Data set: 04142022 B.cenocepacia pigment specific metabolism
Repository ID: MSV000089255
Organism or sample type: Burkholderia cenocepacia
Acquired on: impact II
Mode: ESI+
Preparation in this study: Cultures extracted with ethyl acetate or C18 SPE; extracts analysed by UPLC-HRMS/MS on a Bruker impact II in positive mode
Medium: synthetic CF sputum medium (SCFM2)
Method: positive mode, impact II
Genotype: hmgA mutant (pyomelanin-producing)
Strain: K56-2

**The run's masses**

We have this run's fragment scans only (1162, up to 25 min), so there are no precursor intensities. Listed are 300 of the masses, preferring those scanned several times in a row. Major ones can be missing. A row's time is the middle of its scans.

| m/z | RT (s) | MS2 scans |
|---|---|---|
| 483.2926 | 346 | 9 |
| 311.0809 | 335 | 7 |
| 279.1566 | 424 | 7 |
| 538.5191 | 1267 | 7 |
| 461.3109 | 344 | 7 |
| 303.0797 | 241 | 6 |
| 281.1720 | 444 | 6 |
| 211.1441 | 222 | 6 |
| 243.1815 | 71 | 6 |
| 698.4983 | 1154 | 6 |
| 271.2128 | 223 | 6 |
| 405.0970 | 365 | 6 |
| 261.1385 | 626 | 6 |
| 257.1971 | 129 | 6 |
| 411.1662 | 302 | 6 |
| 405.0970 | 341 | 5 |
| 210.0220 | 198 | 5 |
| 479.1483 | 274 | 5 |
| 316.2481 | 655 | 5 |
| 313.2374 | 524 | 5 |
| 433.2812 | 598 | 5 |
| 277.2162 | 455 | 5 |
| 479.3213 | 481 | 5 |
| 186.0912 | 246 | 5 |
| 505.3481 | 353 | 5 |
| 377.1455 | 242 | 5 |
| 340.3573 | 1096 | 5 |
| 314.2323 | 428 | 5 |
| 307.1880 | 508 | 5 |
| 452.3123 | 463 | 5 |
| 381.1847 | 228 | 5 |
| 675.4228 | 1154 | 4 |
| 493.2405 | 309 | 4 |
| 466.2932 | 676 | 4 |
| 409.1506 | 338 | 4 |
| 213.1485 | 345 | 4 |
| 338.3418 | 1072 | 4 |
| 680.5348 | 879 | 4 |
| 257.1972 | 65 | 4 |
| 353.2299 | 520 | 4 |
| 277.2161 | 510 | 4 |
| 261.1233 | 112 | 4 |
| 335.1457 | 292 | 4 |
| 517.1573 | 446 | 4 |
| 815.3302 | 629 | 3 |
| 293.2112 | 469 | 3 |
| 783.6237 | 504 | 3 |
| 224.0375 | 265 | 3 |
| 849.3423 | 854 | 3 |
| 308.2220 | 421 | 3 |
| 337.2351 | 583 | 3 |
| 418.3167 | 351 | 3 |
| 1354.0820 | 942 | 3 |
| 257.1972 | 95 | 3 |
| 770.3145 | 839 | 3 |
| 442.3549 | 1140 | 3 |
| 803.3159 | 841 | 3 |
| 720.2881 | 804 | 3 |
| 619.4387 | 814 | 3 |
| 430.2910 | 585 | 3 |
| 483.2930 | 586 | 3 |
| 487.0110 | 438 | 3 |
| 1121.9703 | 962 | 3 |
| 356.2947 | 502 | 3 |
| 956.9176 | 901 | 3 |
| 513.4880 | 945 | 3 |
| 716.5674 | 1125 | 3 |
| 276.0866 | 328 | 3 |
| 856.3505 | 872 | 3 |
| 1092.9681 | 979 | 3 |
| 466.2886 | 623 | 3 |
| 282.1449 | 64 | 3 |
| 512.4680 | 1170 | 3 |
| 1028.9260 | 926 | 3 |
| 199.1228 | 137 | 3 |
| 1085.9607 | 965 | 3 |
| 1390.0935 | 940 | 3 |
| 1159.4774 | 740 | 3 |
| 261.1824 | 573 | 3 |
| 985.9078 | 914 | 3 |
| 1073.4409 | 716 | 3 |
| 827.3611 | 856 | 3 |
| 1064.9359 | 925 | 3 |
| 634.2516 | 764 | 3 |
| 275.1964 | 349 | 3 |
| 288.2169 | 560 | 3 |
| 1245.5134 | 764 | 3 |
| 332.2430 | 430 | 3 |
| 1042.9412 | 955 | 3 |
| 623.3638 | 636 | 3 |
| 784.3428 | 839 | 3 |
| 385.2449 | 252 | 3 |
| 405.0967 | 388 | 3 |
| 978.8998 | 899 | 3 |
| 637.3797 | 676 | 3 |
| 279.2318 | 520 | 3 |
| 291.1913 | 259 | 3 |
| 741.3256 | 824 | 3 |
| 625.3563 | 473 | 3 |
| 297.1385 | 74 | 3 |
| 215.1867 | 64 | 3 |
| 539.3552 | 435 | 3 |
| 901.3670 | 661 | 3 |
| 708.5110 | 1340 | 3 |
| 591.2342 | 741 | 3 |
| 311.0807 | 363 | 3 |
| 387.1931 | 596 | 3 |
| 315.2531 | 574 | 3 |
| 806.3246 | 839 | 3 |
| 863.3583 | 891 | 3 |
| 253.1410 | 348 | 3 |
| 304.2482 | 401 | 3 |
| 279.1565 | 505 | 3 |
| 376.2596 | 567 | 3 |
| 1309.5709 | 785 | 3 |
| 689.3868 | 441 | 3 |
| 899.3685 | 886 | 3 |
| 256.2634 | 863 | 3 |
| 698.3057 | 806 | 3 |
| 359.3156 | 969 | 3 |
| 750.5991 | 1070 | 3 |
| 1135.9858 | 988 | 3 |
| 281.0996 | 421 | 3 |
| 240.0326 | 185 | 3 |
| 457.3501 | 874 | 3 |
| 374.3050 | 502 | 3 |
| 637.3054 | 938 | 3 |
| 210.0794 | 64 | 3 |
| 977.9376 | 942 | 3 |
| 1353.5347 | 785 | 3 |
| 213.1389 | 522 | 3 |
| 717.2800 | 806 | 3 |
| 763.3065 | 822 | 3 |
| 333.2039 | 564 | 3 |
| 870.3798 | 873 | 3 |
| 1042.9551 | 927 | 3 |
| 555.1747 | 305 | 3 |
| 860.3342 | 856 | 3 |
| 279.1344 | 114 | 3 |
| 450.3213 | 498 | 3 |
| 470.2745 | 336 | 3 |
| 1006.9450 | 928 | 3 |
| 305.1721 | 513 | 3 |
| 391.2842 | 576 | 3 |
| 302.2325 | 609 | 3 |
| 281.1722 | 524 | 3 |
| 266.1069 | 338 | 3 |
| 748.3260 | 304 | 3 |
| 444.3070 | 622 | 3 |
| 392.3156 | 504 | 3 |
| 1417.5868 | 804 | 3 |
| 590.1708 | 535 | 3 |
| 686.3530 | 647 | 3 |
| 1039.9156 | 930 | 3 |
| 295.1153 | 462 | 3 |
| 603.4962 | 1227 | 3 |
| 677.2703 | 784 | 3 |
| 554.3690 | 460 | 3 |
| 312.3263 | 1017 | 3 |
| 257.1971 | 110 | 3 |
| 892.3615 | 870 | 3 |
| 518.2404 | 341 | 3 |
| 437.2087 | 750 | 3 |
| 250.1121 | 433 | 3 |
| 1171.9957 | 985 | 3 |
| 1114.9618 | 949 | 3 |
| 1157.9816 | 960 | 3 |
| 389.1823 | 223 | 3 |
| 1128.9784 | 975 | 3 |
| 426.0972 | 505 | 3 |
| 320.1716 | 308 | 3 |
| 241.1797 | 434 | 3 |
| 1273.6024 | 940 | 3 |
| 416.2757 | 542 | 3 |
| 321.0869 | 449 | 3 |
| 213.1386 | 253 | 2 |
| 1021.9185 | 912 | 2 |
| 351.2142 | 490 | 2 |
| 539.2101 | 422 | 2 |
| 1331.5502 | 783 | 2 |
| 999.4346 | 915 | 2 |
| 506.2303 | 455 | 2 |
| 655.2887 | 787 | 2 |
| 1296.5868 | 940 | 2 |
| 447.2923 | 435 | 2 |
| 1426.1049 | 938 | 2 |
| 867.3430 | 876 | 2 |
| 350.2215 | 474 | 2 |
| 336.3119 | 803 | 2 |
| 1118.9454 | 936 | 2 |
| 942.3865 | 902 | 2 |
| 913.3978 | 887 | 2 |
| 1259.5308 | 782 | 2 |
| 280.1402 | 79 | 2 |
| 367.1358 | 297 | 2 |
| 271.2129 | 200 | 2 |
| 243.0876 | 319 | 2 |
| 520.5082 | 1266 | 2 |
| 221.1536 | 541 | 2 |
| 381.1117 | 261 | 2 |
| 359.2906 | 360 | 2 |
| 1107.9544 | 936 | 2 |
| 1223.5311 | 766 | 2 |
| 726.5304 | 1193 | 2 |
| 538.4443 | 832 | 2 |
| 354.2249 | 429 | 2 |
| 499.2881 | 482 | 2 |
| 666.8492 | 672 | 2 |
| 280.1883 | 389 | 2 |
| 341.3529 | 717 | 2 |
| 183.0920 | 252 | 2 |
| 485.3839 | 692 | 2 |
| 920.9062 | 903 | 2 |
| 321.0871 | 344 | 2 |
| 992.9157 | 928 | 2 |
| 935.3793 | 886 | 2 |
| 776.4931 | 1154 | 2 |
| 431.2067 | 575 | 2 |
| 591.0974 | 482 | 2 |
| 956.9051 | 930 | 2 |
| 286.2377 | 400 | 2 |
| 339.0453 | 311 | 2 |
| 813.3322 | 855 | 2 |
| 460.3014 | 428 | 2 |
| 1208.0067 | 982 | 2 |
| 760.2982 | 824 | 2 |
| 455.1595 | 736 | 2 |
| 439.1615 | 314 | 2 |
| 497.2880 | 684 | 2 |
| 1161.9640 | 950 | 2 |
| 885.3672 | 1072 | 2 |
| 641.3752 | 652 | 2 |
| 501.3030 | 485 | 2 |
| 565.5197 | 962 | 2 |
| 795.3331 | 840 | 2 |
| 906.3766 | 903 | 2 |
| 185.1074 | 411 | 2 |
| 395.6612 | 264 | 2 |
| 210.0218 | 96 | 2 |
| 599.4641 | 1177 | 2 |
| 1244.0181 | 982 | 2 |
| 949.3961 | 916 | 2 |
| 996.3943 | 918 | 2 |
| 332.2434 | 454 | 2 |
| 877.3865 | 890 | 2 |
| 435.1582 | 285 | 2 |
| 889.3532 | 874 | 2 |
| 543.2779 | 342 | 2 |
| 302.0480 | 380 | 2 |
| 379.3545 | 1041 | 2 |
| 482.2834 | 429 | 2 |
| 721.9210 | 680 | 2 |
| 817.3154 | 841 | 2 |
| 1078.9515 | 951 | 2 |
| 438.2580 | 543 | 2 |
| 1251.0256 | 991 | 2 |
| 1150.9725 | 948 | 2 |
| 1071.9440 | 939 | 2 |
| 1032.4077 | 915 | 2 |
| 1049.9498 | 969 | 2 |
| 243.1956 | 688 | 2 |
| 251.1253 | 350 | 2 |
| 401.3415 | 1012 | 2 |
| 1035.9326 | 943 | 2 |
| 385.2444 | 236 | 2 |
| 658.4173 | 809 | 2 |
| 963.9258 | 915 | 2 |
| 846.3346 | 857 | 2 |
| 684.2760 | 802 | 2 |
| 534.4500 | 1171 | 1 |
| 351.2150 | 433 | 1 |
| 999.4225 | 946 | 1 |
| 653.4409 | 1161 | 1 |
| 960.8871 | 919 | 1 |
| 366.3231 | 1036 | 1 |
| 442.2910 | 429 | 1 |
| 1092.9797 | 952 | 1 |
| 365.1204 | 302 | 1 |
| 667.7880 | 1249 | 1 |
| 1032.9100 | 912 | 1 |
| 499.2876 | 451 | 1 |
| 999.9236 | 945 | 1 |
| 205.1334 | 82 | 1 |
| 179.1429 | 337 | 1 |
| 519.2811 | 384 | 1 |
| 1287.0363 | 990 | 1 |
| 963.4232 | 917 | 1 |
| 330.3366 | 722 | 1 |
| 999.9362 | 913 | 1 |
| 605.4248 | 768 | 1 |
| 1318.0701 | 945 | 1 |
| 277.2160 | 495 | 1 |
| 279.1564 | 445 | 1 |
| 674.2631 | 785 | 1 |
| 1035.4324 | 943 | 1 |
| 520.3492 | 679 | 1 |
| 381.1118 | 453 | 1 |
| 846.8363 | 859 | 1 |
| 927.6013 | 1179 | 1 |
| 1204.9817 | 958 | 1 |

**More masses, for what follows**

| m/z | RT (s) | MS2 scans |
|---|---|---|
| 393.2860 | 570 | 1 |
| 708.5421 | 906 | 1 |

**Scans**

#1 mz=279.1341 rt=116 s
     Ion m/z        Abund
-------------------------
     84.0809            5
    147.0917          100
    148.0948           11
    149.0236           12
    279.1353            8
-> [M+H]+ of C14H18N2O4; best candidate, uncertain: alpha-ribazole, Cc1cc2ncn(C3OC(CO)C(O)C3O)c2cc1C. Confidence 0.55.
Candidates for C14H18N2O4 [M+H]+, with the chance of each:
  0.55 alpha-ribazole, Cc1cc2ncn(C3OC(CO)C(O)C3O)c2cc1C
  0.45 other
Annotated peaks:
  279.1353: C14H19N2O4+ precursor
  149.0236: C8H5O3+
  147.0917: C9H11N2+
  84.0809: C5H10N+

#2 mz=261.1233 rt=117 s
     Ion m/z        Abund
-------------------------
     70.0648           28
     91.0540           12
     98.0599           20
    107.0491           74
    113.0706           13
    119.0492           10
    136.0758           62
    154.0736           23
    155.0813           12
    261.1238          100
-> [M+H]+ of cyclo(tyrosyl-prolyl) (C14H16N2O3); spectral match. O=C1C(Cc2ccc(O)cc2)N=C(O)C2CCCN12.
Annotated peaks:
  261.1238: C14H17N2O3+ precursor
  155.0813: C7H11N2O2+ (*C1N=C(O)C2CCCN2C1=O)
  154.0736: C7H10N2O2+•
  136.0758: C8H10NO+ tyrosine immonium
  119.0492: C8H7O+
  113.0706: C5H9N2O+
  107.0491: C7H7O+ hydroxybenzyl
  98.0599: C5H8NO+
  91.0540: C7H7+ benzyl/tropylium
  70.0648: C4H8N+ pyrrolinium (proline/pyrrolidine immonium)

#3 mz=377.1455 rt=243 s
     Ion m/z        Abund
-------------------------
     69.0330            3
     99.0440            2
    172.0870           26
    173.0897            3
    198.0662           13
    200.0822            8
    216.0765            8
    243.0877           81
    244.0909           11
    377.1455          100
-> Neutral formula C17H20N4O6 ([M+H]+); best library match Riboflavin, SMILES O=c1nc2n(CC(O)C(O)C(O)CO)c3cc(C)c(C)cc3nc-2c(=O)[nH]1.
Annotated peaks:
  377.1455: C17H21N4O6+ precursor
  243.0877: C12H11N4O2+ (*n1c2nc(=O)[nH]c(=O)c-2nc2cc(C)c(C)cc21)
  216.0765: C11H10N3O2+
  200.0822: C11H10N3O+
  198.0662: C11H8N3O+
  172.0870: C10H10N3+
  99.0440: C5H7O2+
  69.0330: C4H5O+

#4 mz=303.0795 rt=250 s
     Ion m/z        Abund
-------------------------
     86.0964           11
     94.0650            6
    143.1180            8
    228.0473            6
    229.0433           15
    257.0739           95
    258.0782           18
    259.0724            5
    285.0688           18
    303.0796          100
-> Likely formula C15H14N2O3S ([M+H]+, ion C15H15N2O3S+). Confidence 0.82.
Annotated peaks:
  303.0796: C15H15N2O3S+ precursor
  285.0688: C15H13N2O2S+ loss of H2O
  257.0739: C14H13N2OS+ loss of CH2O2
  229.0433: C12H9N2OS+ loss of C3H6O2
  228.0473: C13H10NOS+ loss of C2H5NO2
  94.0650: C6H8N+

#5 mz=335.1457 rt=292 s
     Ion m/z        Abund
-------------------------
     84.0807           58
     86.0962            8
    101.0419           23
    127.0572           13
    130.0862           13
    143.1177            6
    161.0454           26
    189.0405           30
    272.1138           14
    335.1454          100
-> [M+H]+ of C14H26N2O3S2; best candidate, uncertain: Lipoyllysine, NC(CCCCNC(=O)CCCCC1CCSS1)C(=O)O. Confidence 0.57.
Candidates for C14H26N2O3S2 [M+H]+, with the chance of each:
  0.57 Lipoyllysine, NC(CCCCNC(=O)CCCCC1CCSS1)C(=O)O
  0.43 other
Annotated peaks:
  335.1454: C14H27N2O3S2+ precursor
  272.1138: C13H22NOS2+ loss of CH5NO2
  189.0405: C8H13OS2+
  161.0454: C7H13S2+
  143.1177: C7H15N2O+
  130.0862: C6H12NO2+
  127.0572: C7H11S+
  101.0419: C5H9S+
  86.0962: C5H12N+
  84.0807: C5H10N+

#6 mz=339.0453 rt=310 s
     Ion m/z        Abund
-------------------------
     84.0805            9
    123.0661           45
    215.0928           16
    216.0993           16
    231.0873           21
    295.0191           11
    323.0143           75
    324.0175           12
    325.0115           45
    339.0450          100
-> [M+H]+ of C13H15BrN4O2, probably Brodimoprim, COc1cc(Cc2cnc(N)nc2N)cc(OC)c1Br. Confidence 0.78.
Candidates for C13H15BrN4O2 [M+H]+, with the chance of each:
  0.78 Brodimoprim, COc1cc(Cc2cnc(N)nc2N)cc(OC)c1Br
  0.12 COc1cc(Cc2cnc(N)nc2N)cc(Br)c1OC
  0.10 other
Annotated peaks:
  339.0450: C13H16BrN4O2+ precursor
  323.0143: C12H12BrN4O2+ loss of CH4
  295.0191: C11H12BrN4O+ loss of C2H4O
  231.0873: C11H11N4O2+
  215.0928: C11H11N4O+
  123.0661: C5H7N4+ (*Cc1cnc(N)nc1N)
  84.0805: C5H10N+

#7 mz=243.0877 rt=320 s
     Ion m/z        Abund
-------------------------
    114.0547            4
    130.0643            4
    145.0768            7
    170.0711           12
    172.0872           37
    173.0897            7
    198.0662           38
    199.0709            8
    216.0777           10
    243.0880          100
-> Putatively lumichrome (C12H10N4O2, [M+H]+): Cc1cc2nc3[nH]c(=O)[nH]c(=O)c3nc2cc1C.
Annotated peaks:
  243.0880: C12H11N4O2+ precursor
  198.0662: C11H8N3O+ loss of CH3NO
  172.0872: C10H10N3+ loss of C2HNO2
  170.0711: C10H8N3+ loss of C2H3NO2
  145.0768: C9H9N2+ loss of C3H2N2O2
  130.0643: C9H8N+

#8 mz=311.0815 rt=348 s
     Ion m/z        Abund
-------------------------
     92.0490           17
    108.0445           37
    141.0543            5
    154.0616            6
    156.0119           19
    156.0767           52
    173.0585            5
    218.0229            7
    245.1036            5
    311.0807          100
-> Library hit: Sulfadimethoxine; C12H14N4O4S; [M+H]+; COc1cc(NS(=O)(=O)c2ccc(N)cc2)nc(OC)n1. The spectrum does not separate it from Sulfadoxine (COc1ncnc(NS(=O)(=O)c2ccc(N)cc2)c1OC).
Annotated peaks:
  311.0807: C12H15N4O4S+ precursor
  245.1036: C12H13N4O2+ loss of H2O2S
  218.0229: C6H8N3O4S+ loss of C6H7N
  156.0767: C6H10N3O2+
  156.0119: C6H6NO2S+
  154.0616: C6H8N3O2+
  141.0543: C7H9O3+
  108.0445: C6H6NO+
  92.0490: C6H6N+

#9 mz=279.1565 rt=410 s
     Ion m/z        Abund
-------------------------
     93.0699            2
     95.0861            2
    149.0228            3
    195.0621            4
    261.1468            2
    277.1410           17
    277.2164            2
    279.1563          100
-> Likely formula C14H24O4 ([M+Na]+, ion C14H24NaO4+).

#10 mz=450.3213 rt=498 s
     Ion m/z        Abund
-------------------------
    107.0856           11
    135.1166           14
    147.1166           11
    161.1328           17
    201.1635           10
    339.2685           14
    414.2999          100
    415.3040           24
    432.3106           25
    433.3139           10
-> C26H43NO5, seen as [M+H]+. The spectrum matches Glycoursodeoxycholic acid, C12CCC3(C)C(C(C)CCC(=O)NCC(=O)O)CCC3C1C(O)CC1CC(O)CCC12C (MSI level 2). Could also be glycodeoxycholic acid (CC(CCC(=O)NCC(=O)O)C1CCC2C3CCC4CC(O)CCC4(C)C3CC(O)C12C).
Annotated peaks:
  432.3106: C26H42NO4+ loss of H2O
  414.2999: C26H40NO3+ loss of 2 H2O
  339.2685: C24H35O+
  201.1635: C15H21+
  161.1328: C12H17+
  147.1166: C11H15+
  135.1166: C10H15+
  107.0856: C8H11+

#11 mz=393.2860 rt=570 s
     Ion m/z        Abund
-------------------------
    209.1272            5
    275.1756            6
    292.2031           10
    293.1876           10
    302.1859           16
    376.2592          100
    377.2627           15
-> [M+NH4]+ of C21H33N3O3; best candidate, uncertain: CC(C)(C)C(=O)Nc1cc(NC(=O)C(C)(C)C)cc(NC(=O)C(C)(C)C)c1. Confidence 0.67.
Candidates for C21H33N3O3 [M+NH4]+, with the chance of each:
  0.67 CC(C)(C)C(=O)Nc1cc(NC(=O)C(C)(C)C)cc(NC(=O)C(C)(C)C)c1
  0.05 N-[3,5-bis(2-methylbutanoylamino)phenyl]-2-methylbutanamide, CCC(C)C(=O)Nc1cc(NC(=O)C(C)CC)cc(NC(=O)C(C)CC)c1
  0.28 other
Annotated peaks:
  376.2592: C21H34N3O3+ loss of NH3
  275.1756: C16H23N2O2+

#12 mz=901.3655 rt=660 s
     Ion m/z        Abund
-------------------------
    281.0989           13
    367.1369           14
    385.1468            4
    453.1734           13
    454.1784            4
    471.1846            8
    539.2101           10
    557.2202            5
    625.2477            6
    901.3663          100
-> [M+Na]+ of C40H62O21, probably CC(O)CC(=O)OC(C)CC(=O)OC(C)CC(=O)OC(C)CC(=O)OC(C)CC(=O)OC(C)CC(=O)OC(C)CC(=O)OC(C)CC(=O)OC(C)CC(=O)OC(C)CC(=O)O. Confidence 0.76.
Candidates for C40H62O21 [M+Na]+, with the chance of each:
  0.76 CC(O)CC(=O)OC(C)CC(=O)OC(C)CC(=O)OC(C)CC(=O)OC(C)CC(=O)OC(C)CC(=O)OC(C)CC(=O)OC(C)CC(=O)OC(C)CC(=O)OC(C)CC(=O)O
  0.24 other
Annotated peaks:
  901.3663: C40H62NaO21+ precursor
  557.2202: C24H38NaO13+
  539.2101: C24H36NaO12+
  453.1734: C20H30NaO10+
  385.1468: C16H26NaO9+
  367.1369: C16H24NaO8+
  281.0989: C12H18NaO6+

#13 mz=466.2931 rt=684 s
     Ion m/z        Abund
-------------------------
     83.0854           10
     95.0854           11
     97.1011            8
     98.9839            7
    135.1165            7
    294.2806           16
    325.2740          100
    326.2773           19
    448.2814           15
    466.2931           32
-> LPE 17:1, C22H44NO7P, [M+H]+; lysophosphatidylethanolamine by its class-specific fragments.
Annotated peaks:
  466.2931: C22H45NO7P+ precursor
  448.2814: C22H43NO6P+ loss of H2O
  325.2740: C20H37O3+
  135.1165: C10H15+
  98.9839: H4O4P+
  97.1011: C7H13+
  95.0854: C7H11+
  83.0854: C6H11+

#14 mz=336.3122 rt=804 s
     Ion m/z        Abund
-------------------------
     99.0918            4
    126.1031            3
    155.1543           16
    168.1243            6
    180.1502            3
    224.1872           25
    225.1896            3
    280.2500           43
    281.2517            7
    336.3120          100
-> [M+H]+ of C19H37N5; best candidate, uncertain: 2-N,2-N,4-N,4-N-tetrabutyl-1,3,5-triazine-2,4-diamine, CCCCN(CCCC)c1ncnc(N(CCCC)CCCC)n1. Confidence 0.60.
Candidates for C19H37N5 [M+H]+, with the chance of each:
  0.60 2-N,2-N,4-N,4-N-tetrabutyl-1,3,5-triazine-2,4-diamine, CCCCN(CCCC)c1ncnc(N(CCCC)CCCC)n1
  0.03 CC(C)CN(CC(C)C)c1ncnc(N(CC(C)C)CC(C)C)n1 (in silico)
  0.37 other
Annotated peaks:
  336.3120: C19H38N5+ precursor
  280.2500: C15H30N5+ loss of C4H8
  224.1872: C11H22N5+
  180.1502: C10H18N3+
  168.1243: C7H14N5+
  155.1543: C9H19N2+
  126.1031: C6H12N3+
  99.0918: C5H11N2+

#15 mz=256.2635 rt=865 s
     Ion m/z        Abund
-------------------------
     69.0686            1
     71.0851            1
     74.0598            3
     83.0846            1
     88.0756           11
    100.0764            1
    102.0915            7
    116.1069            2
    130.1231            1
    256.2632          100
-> Likely Palmitamide, CCCCCCCCCCCCCCCC(N)=O or a close isomer (C16H33NO, [M+H]+). Confidence 0.77.
Annotated peaks:
  256.2632: C16H34NO+ precursor
  130.1231: C7H16NO+
  116.1069: C6H14NO+
  102.0915: C5H12NO+
  100.0764: C5H10NO+
  88.0756: C4H10NO+
  83.0846: C6H11+
  74.0598: C3H8NO+
  71.0851: C5H11+

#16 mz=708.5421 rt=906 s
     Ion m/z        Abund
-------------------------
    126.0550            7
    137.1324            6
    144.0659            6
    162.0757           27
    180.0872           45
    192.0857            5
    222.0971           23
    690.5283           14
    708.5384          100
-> [M+H]+ of C41H73NO8; best candidate, uncertain: Bacteriohopanetetrol carbapseudopentose ether, CC(CCC(O)C(O)C(O)COC1C(N)C(O)C(O)C1(O)CO)C1CCC2(C)C1CCC1(C)C2CCC2C3(C)CCCC(C)(C)C3CCC21C. Confidence 0.65.
Candidates for C41H73NO8 [M+H]+, with the chance of each:
  0.65 Bacteriohopanetetrol carbapseudopentose ether, CC(CCC(O)C(O)C(O)COC1C(N)C(O)C(O)C1(O)CO)C1CCC2(C)C1CCC1(C)C2CCC2C3(C)CCCC(C)(C)C3CCC21C
  0.04 Bacteriohopanetetrol glucosamine, CC(CCC(O)C(O)C(O)COC1OC(CO)C(O)C(O)C1N)C1CCC2(C)C1CCC1(C)C2CCC2C3(C)CCCC(C)(C)C3CCC21C
  0.31 other
Annotated peaks:
  708.5384: C41H74NO8+ precursor
  690.5283: C41H72NO7+ loss of H2O
  222.0971: C8H16NO6+
  192.0857: C7H14NO5+
  180.0872: C6H14NO5+
  162.0757: C6H12NO4+
  144.0659: C6H10NO3+
  137.1324: C10H17+
  126.0550: C6H8NO2+

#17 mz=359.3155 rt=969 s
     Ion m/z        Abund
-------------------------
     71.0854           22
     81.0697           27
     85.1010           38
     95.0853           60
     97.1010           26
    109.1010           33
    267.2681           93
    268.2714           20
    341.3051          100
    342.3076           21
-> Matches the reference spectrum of MG 18:0: C21H42O4, ion [M+H]+.
Annotated peaks:
  341.3051: C21H41O3+ loss of H2O
  267.2681: C18H35O+ loss of C3H8O3
  109.1010: C8H13+
  97.1010: C7H13+
  95.0853: C7H11+
  85.1010: C6H13+
  81.0697: C6H9+
  71.0854: C5H11+

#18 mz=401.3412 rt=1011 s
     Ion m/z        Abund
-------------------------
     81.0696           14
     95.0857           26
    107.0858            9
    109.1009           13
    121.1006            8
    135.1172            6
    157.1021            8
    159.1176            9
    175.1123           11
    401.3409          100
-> [M+H]+ of C27H44O2; best candidate, uncertain: 7-Oxocholesterol, CC(C)CCCC(C)C1CCC2C3C(=O)C=C4CC(O)CCC4(C)C3CCC12C. Confidence 0.59.
Candidates for C27H44O2 [M+H]+, with the chance of each:
  0.59 7-Oxocholesterol, CC(C)CCCC(C)C1CCC2C3C(=O)C=C4CC(O)CCC4(C)C3CCC12C
  0.41 other
Annotated peaks:
  401.3409: C27H45O2+ precursor
  175.1123: C12H15O+
  159.1176: C12H15+
  135.1172: C10H15+
  121.1006: C9H13+
  109.1009: C8H13+
  107.0858: C8H11+
  95.0857: C7H11+
  81.0696: C6H9+

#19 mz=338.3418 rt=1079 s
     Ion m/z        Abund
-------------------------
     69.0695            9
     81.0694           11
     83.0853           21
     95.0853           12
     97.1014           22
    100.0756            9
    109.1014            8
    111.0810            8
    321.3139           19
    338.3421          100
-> C22H43NO, [M+H]+: FA 22:1 amide or an isomer (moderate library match).
Annotated peaks:
  338.3421: C22H44NO+ precursor
  321.3139: C22H41O+ loss of NH3
  109.1014: C8H13+
  100.0756: C5H10NO+
  97.1014: C7H13+
  95.0853: C7H11+
  83.0853: C6H11+
  81.0694: C6H9+
  69.0695: C5H9+

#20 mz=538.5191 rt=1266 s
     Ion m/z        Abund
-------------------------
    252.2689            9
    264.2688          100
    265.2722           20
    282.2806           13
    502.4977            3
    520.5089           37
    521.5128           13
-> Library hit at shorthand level: Cer 18:1;O2/16:0 | C34H67NO3 | [M+H]+.
Annotated peaks:
  520.5089: C34H66NO2+ loss of H2O
  502.4977: C34H64NO+ loss of 2 H2O
  264.2688: C18H34N+
  252.2689: C17H34N+

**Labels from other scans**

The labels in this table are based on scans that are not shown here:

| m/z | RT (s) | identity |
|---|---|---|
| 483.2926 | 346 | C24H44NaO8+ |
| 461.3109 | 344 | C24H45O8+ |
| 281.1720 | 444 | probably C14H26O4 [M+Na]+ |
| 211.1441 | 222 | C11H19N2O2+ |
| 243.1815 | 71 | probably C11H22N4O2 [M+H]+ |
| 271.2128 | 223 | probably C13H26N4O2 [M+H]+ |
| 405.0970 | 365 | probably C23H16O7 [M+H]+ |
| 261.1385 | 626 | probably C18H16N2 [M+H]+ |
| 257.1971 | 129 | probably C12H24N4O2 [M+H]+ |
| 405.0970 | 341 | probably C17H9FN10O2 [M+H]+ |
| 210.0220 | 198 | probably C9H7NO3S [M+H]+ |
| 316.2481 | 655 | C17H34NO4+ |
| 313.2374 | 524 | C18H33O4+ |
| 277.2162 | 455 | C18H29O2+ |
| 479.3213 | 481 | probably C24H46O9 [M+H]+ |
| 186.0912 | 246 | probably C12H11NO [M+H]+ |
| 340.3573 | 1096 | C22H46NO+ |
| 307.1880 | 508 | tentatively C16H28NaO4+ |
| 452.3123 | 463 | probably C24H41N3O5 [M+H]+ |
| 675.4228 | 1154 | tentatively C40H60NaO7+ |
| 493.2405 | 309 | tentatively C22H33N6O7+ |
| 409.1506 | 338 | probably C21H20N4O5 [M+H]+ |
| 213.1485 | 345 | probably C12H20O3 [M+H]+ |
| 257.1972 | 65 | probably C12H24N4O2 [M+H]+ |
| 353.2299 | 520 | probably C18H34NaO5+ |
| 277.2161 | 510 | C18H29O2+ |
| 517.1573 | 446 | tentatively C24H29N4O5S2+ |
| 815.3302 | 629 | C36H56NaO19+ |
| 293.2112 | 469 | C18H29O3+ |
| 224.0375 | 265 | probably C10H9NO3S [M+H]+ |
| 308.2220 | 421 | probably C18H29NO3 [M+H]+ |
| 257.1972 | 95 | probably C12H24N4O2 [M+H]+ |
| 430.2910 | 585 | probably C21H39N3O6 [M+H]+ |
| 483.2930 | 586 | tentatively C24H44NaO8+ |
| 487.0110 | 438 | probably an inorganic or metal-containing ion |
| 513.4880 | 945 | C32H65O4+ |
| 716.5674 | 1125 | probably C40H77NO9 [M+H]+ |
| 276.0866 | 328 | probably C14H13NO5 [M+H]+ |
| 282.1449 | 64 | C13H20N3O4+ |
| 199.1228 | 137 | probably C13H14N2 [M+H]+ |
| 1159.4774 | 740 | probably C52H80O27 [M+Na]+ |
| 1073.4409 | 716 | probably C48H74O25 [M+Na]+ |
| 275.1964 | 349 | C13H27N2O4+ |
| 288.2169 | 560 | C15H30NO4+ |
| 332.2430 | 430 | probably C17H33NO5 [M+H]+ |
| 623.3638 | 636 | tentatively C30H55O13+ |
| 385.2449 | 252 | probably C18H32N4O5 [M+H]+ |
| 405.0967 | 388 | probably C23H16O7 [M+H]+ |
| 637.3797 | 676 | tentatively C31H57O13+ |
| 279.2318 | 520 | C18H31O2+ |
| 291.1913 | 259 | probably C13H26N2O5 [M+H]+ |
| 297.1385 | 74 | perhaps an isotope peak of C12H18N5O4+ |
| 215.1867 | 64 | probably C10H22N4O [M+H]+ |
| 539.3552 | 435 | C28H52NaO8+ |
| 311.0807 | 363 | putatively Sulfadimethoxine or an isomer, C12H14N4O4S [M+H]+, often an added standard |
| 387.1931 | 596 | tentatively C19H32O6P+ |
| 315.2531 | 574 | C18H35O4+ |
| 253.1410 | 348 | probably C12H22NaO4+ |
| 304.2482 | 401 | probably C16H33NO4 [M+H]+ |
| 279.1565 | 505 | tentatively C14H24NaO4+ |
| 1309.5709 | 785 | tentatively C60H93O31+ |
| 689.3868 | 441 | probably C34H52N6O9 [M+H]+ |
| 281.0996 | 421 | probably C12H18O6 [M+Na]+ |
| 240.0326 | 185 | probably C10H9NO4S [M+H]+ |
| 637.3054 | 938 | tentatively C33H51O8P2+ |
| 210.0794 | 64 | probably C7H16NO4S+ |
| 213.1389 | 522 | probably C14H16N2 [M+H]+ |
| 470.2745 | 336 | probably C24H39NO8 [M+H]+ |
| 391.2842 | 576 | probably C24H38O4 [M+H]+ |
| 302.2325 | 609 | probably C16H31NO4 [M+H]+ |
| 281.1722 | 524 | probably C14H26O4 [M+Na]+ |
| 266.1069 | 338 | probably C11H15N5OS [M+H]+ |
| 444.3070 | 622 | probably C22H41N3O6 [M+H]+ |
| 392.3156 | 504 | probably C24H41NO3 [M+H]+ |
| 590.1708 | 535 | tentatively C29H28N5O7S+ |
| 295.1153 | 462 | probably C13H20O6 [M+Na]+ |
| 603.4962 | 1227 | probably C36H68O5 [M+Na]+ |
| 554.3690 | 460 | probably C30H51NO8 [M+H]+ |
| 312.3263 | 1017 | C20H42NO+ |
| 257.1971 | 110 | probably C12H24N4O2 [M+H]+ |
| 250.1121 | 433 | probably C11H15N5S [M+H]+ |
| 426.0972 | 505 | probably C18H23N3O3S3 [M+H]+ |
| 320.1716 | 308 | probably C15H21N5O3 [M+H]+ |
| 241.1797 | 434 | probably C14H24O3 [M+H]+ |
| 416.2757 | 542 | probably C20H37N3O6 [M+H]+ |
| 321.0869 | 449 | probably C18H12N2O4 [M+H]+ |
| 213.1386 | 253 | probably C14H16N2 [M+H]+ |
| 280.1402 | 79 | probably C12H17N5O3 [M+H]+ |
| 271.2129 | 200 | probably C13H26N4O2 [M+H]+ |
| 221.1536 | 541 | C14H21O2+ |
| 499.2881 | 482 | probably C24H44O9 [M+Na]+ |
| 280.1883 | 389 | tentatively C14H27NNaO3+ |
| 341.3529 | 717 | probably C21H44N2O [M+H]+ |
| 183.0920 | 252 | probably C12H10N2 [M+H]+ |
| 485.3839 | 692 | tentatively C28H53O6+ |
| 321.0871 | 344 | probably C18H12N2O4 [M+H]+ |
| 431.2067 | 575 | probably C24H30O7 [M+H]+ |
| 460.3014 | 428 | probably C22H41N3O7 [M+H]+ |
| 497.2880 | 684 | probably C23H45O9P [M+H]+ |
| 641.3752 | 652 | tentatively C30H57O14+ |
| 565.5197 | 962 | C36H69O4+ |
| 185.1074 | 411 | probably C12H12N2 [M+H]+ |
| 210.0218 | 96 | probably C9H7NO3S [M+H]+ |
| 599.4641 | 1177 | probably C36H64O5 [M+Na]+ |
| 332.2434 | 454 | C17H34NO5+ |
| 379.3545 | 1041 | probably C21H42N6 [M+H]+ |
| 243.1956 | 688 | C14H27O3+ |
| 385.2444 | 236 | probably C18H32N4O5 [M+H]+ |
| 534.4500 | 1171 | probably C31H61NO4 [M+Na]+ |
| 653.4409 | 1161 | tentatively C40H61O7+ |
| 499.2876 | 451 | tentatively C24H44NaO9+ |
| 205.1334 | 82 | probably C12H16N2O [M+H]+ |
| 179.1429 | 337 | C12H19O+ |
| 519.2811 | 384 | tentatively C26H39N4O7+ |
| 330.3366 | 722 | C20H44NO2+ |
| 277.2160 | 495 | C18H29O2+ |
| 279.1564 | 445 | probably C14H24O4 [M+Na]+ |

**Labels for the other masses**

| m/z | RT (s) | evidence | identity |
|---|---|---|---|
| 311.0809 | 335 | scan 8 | putatively Sulfadimethoxine or an isomer, C12H14N4O4S [M+H]+, often an added standard |
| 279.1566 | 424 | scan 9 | probably C14H24O4 [M+Na]+ |
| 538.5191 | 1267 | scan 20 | putatively Cer 18:1;O2/16:0, C34H67NO3 [M+H]+ |
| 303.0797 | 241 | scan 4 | probably C15H14N2O3S [M+H]+ |
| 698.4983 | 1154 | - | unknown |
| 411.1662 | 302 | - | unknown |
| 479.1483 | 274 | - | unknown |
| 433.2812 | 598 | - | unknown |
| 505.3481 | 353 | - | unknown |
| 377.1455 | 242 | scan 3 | putatively Riboflavin, C17H20N4O6 [M+H]+ |
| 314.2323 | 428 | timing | probably [M+H-H2O]+ of the molecule that gives 332.2430 (C17H33NO5) |
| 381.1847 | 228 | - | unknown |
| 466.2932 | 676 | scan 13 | LPE 17:1, C22H44NO7P [M+H]+ |
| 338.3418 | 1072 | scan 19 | tentatively FA 22:1 amide or an isomer, C22H43NO [M+H]+, usually a lab contaminant |
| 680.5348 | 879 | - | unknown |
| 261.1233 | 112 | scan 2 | putatively cyclo(tyrosyl-prolyl), C14H16N2O3 [M+H]+ |
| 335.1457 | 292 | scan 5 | tentatively Lipoyllysine, C14H26N2O3S2 [M+H]+ |
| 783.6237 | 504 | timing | probably [2M+H]+ of the molecule that gives 392.3156 (C24H41NO3) |
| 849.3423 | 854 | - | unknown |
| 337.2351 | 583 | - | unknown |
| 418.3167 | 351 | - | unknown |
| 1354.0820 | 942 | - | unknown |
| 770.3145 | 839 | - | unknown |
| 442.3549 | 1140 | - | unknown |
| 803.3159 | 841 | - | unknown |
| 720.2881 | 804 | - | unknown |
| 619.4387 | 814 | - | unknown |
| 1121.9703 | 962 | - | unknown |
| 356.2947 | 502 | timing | probably [M+H-2H2O]+ of the molecule that gives 392.3156 (C24H41NO3) |
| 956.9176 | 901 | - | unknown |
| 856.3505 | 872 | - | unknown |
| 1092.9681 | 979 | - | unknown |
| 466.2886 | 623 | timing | probably [M+Na]+ of the molecule that gives 444.3070 (C22H41N3O6) |
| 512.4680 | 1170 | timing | probably [M+H]+ of the molecule that gives 534.4500 (C31H61NO4) |
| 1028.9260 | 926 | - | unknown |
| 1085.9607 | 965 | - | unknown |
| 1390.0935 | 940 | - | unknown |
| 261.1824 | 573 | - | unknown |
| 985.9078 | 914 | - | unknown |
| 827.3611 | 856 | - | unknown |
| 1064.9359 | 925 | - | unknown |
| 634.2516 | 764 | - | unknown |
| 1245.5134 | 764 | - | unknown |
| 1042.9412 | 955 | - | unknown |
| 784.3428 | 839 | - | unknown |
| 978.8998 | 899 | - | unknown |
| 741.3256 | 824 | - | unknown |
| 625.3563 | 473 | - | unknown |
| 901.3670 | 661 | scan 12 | likely CC(O)CC(=O)OC(C)CC(=O)OC(C)CC(=O)OC(C)CC(=O)OC(C)CC(=O)OC(C)CC(=O)OC(C)CC(=O)OC(C)CC(=O)OC(C)CC(=O)OC(C)CC(=O)O, C40H62O21 [M+Na]+ |
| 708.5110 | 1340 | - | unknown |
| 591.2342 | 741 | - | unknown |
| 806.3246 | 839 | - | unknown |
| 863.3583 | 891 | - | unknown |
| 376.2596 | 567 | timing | probably [M+H]+ of the molecule that gives 393.2860 (C21H33N3O3), usually a lab contaminant |
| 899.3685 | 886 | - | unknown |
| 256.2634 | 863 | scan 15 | likely Palmitamide or an isomer, C16H33NO [M+H]+, usually a lab contaminant |
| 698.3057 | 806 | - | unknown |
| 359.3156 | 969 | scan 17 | putatively MG 18:0, C21H42O4 [M+H]+ |
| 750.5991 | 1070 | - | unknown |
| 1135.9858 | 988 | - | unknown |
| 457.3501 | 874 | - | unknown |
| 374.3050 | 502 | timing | probably [M+H-H2O]+ of the molecule that gives 392.3156 (C24H41NO3) |
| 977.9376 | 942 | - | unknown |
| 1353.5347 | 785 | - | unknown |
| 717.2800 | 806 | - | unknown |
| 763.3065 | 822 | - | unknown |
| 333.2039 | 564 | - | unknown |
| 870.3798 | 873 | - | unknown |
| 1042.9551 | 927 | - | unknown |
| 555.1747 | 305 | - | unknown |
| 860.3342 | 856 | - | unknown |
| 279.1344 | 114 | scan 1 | tentatively alpha-ribazole, C14H18N2O4 [M+H]+ |
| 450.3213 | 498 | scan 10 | putatively Glycoursodeoxycholic acid or an isomer, C26H43NO5 [M+H]+ |
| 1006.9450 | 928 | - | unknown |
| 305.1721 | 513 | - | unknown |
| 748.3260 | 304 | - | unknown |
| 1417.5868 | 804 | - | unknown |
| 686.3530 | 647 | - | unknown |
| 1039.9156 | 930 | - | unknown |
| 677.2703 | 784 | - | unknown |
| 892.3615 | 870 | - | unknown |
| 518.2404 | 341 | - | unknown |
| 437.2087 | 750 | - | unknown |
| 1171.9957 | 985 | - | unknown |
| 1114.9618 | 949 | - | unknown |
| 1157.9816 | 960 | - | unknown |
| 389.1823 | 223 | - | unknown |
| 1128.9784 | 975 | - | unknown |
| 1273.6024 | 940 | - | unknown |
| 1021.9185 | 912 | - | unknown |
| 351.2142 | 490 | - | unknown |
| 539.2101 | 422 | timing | probably [2M+Na]+ of the molecule that gives 281.0996 (C12H18O6) |
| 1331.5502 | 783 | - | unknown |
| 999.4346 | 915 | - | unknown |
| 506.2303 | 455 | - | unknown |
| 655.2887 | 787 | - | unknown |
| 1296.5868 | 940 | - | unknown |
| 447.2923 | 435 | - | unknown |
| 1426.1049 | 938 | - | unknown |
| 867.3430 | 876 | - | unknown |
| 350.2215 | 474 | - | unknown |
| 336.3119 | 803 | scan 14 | tentatively 2-N,2-N,4-N,4-N-tetrabutyl-1,3,5-triazine-2,4-diamine, C19H37N5 [M+H]+, usually a lab contaminant |
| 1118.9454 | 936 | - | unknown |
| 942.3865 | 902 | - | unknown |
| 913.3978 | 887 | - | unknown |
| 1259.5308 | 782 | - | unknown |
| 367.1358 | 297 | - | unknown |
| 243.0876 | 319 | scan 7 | putatively lumichrome, C12H10N4O2 [M+H]+ |
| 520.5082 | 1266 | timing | probably [M+H-H2O]+ of the molecule that gives 538.5191 (putatively Cer 18:1;O2/16:0) |
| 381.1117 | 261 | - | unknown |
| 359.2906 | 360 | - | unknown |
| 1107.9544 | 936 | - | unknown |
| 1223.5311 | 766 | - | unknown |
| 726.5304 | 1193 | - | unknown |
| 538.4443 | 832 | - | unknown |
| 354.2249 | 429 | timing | probably [M+Na]+ of the molecule that gives 332.2430 (C17H33NO5) |
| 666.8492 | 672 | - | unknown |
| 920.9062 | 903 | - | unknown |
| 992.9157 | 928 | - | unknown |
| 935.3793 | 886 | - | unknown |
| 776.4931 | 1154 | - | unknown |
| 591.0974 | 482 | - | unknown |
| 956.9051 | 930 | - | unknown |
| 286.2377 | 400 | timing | probably [M+H-H2O]+ of the molecule that gives 304.2482 (C16H33NO4) |
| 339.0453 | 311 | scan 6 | likely Brodimoprim, C13H15BrN4O2 [M+H]+ |
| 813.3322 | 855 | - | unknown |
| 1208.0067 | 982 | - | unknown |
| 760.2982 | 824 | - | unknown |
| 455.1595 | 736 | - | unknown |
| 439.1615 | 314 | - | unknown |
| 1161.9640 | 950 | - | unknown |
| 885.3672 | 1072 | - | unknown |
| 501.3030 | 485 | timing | probably [M+Na]+ of the molecule that gives 479.3213 (C24H46O9) |
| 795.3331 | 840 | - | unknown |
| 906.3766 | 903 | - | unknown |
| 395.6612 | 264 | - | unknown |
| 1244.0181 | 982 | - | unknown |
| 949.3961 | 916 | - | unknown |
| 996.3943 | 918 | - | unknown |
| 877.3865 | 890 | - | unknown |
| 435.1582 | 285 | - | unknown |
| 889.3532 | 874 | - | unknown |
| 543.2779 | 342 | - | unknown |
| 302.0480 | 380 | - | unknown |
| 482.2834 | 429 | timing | probably [M+Na]+ of the molecule that gives 460.3014 (C22H41N3O7) |
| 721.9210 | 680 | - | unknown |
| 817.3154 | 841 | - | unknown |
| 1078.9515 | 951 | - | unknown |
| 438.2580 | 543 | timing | probably [M+Na]+ of the molecule that gives 416.2757 (C20H37N3O6) |
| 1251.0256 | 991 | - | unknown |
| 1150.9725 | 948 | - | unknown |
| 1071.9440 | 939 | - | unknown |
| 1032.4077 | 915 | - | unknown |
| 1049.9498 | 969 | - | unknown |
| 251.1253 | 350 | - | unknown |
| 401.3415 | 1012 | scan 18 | tentatively 7-Oxocholesterol, C27H44O2 [M+H]+ |
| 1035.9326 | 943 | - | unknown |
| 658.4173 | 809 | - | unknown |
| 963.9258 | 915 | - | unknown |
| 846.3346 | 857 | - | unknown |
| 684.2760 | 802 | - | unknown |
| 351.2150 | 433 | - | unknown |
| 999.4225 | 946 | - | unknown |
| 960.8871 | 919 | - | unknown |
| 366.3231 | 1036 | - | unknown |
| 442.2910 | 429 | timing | probably [M+H-H2O]+ of the molecule that gives 460.3014 (C22H41N3O7) |
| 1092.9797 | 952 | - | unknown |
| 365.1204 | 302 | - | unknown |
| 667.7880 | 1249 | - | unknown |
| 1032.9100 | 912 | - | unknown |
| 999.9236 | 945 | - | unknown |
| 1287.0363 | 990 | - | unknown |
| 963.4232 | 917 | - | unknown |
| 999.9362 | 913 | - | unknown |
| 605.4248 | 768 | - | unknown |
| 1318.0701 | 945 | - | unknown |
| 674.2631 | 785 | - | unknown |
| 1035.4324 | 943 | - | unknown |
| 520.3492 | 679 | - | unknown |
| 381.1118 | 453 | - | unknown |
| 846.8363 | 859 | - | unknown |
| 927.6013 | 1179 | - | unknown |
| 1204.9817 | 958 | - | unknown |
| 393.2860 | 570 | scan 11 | tentatively CC(C)(C)C(=O)Nc1cc(NC(=O)C(C)(C)C)cc(NC(=O)C(C)(C)C)c1, C21H33N3O3 [M+NH4]+, usually a lab contaminant |
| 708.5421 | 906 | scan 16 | tentatively Bacteriohopanetetrol carbapseudopentose ether, C41H73NO8 [M+H]+ |

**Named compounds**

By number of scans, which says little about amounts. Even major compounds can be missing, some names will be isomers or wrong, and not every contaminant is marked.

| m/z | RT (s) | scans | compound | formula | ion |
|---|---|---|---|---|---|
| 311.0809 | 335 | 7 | putatively Sulfadimethoxine or an isomer, often an added standard | C12H14N4O4S | [M+H]+ |
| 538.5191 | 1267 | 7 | putatively Cer 18:1;O2/16:0 | C34H67NO3 | [M+H]+ |
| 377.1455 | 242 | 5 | putatively Riboflavin | C17H20N4O6 | [M+H]+ |
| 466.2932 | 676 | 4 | LPE 17:1 | C22H44NO7P | [M+H]+ |
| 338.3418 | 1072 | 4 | tentatively FA 22:1 amide or an isomer, usually a lab contaminant | C22H43NO | [M+H]+ |
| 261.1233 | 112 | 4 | putatively cyclo(tyrosyl-prolyl) | C14H16N2O3 | [M+H]+ |
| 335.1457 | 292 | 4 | tentatively Lipoyllysine | C14H26N2O3S2 | [M+H]+ |
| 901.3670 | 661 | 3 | likely CC(O)CC(=O)OC(C)CC(=O)OC(C)CC(=O)OC(C)CC(=O)OC(C)CC(=O)OC(C)CC(=O)OC(C)CC(=O)OC(C)CC(=O)OC(C)CC(=O)OC(C)CC(=O)O | C40H62O21 | [M+Na]+ |
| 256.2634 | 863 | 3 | likely Palmitamide or an isomer, usually a lab contaminant | C16H33NO | [M+H]+ |
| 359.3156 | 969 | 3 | putatively MG 18:0 | C21H42O4 | [M+H]+ |
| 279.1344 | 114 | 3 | tentatively alpha-ribazole | C14H18N2O4 | [M+H]+ |
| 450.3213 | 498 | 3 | putatively Glycoursodeoxycholic acid or an isomer | C26H43NO5 | [M+H]+ |
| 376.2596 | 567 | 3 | tentatively CC(C)(C)C(=O)Nc1cc(NC(=O)C(C)(C)C)cc(NC(=O)C(C)(C)C)c1, usually a lab contaminant | C21H33N3O3 | probably [M+H]+ |
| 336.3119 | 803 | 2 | tentatively 2-N,2-N,4-N,4-N-tetrabutyl-1,3,5-triazine-2,4-diamine, usually a lab contaminant | C19H37N5 | [M+H]+ |
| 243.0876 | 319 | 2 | putatively lumichrome | C12H10N4O2 | [M+H]+ |
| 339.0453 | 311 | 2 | likely Brodimoprim | C13H15BrN4O2 | [M+H]+ |
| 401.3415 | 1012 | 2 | tentatively 7-Oxocholesterol | C27H44O2 | [M+H]+ |
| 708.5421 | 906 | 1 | tentatively Bacteriohopanetetrol carbapseudopentose ether | C41H73NO8 | [M+H]+ |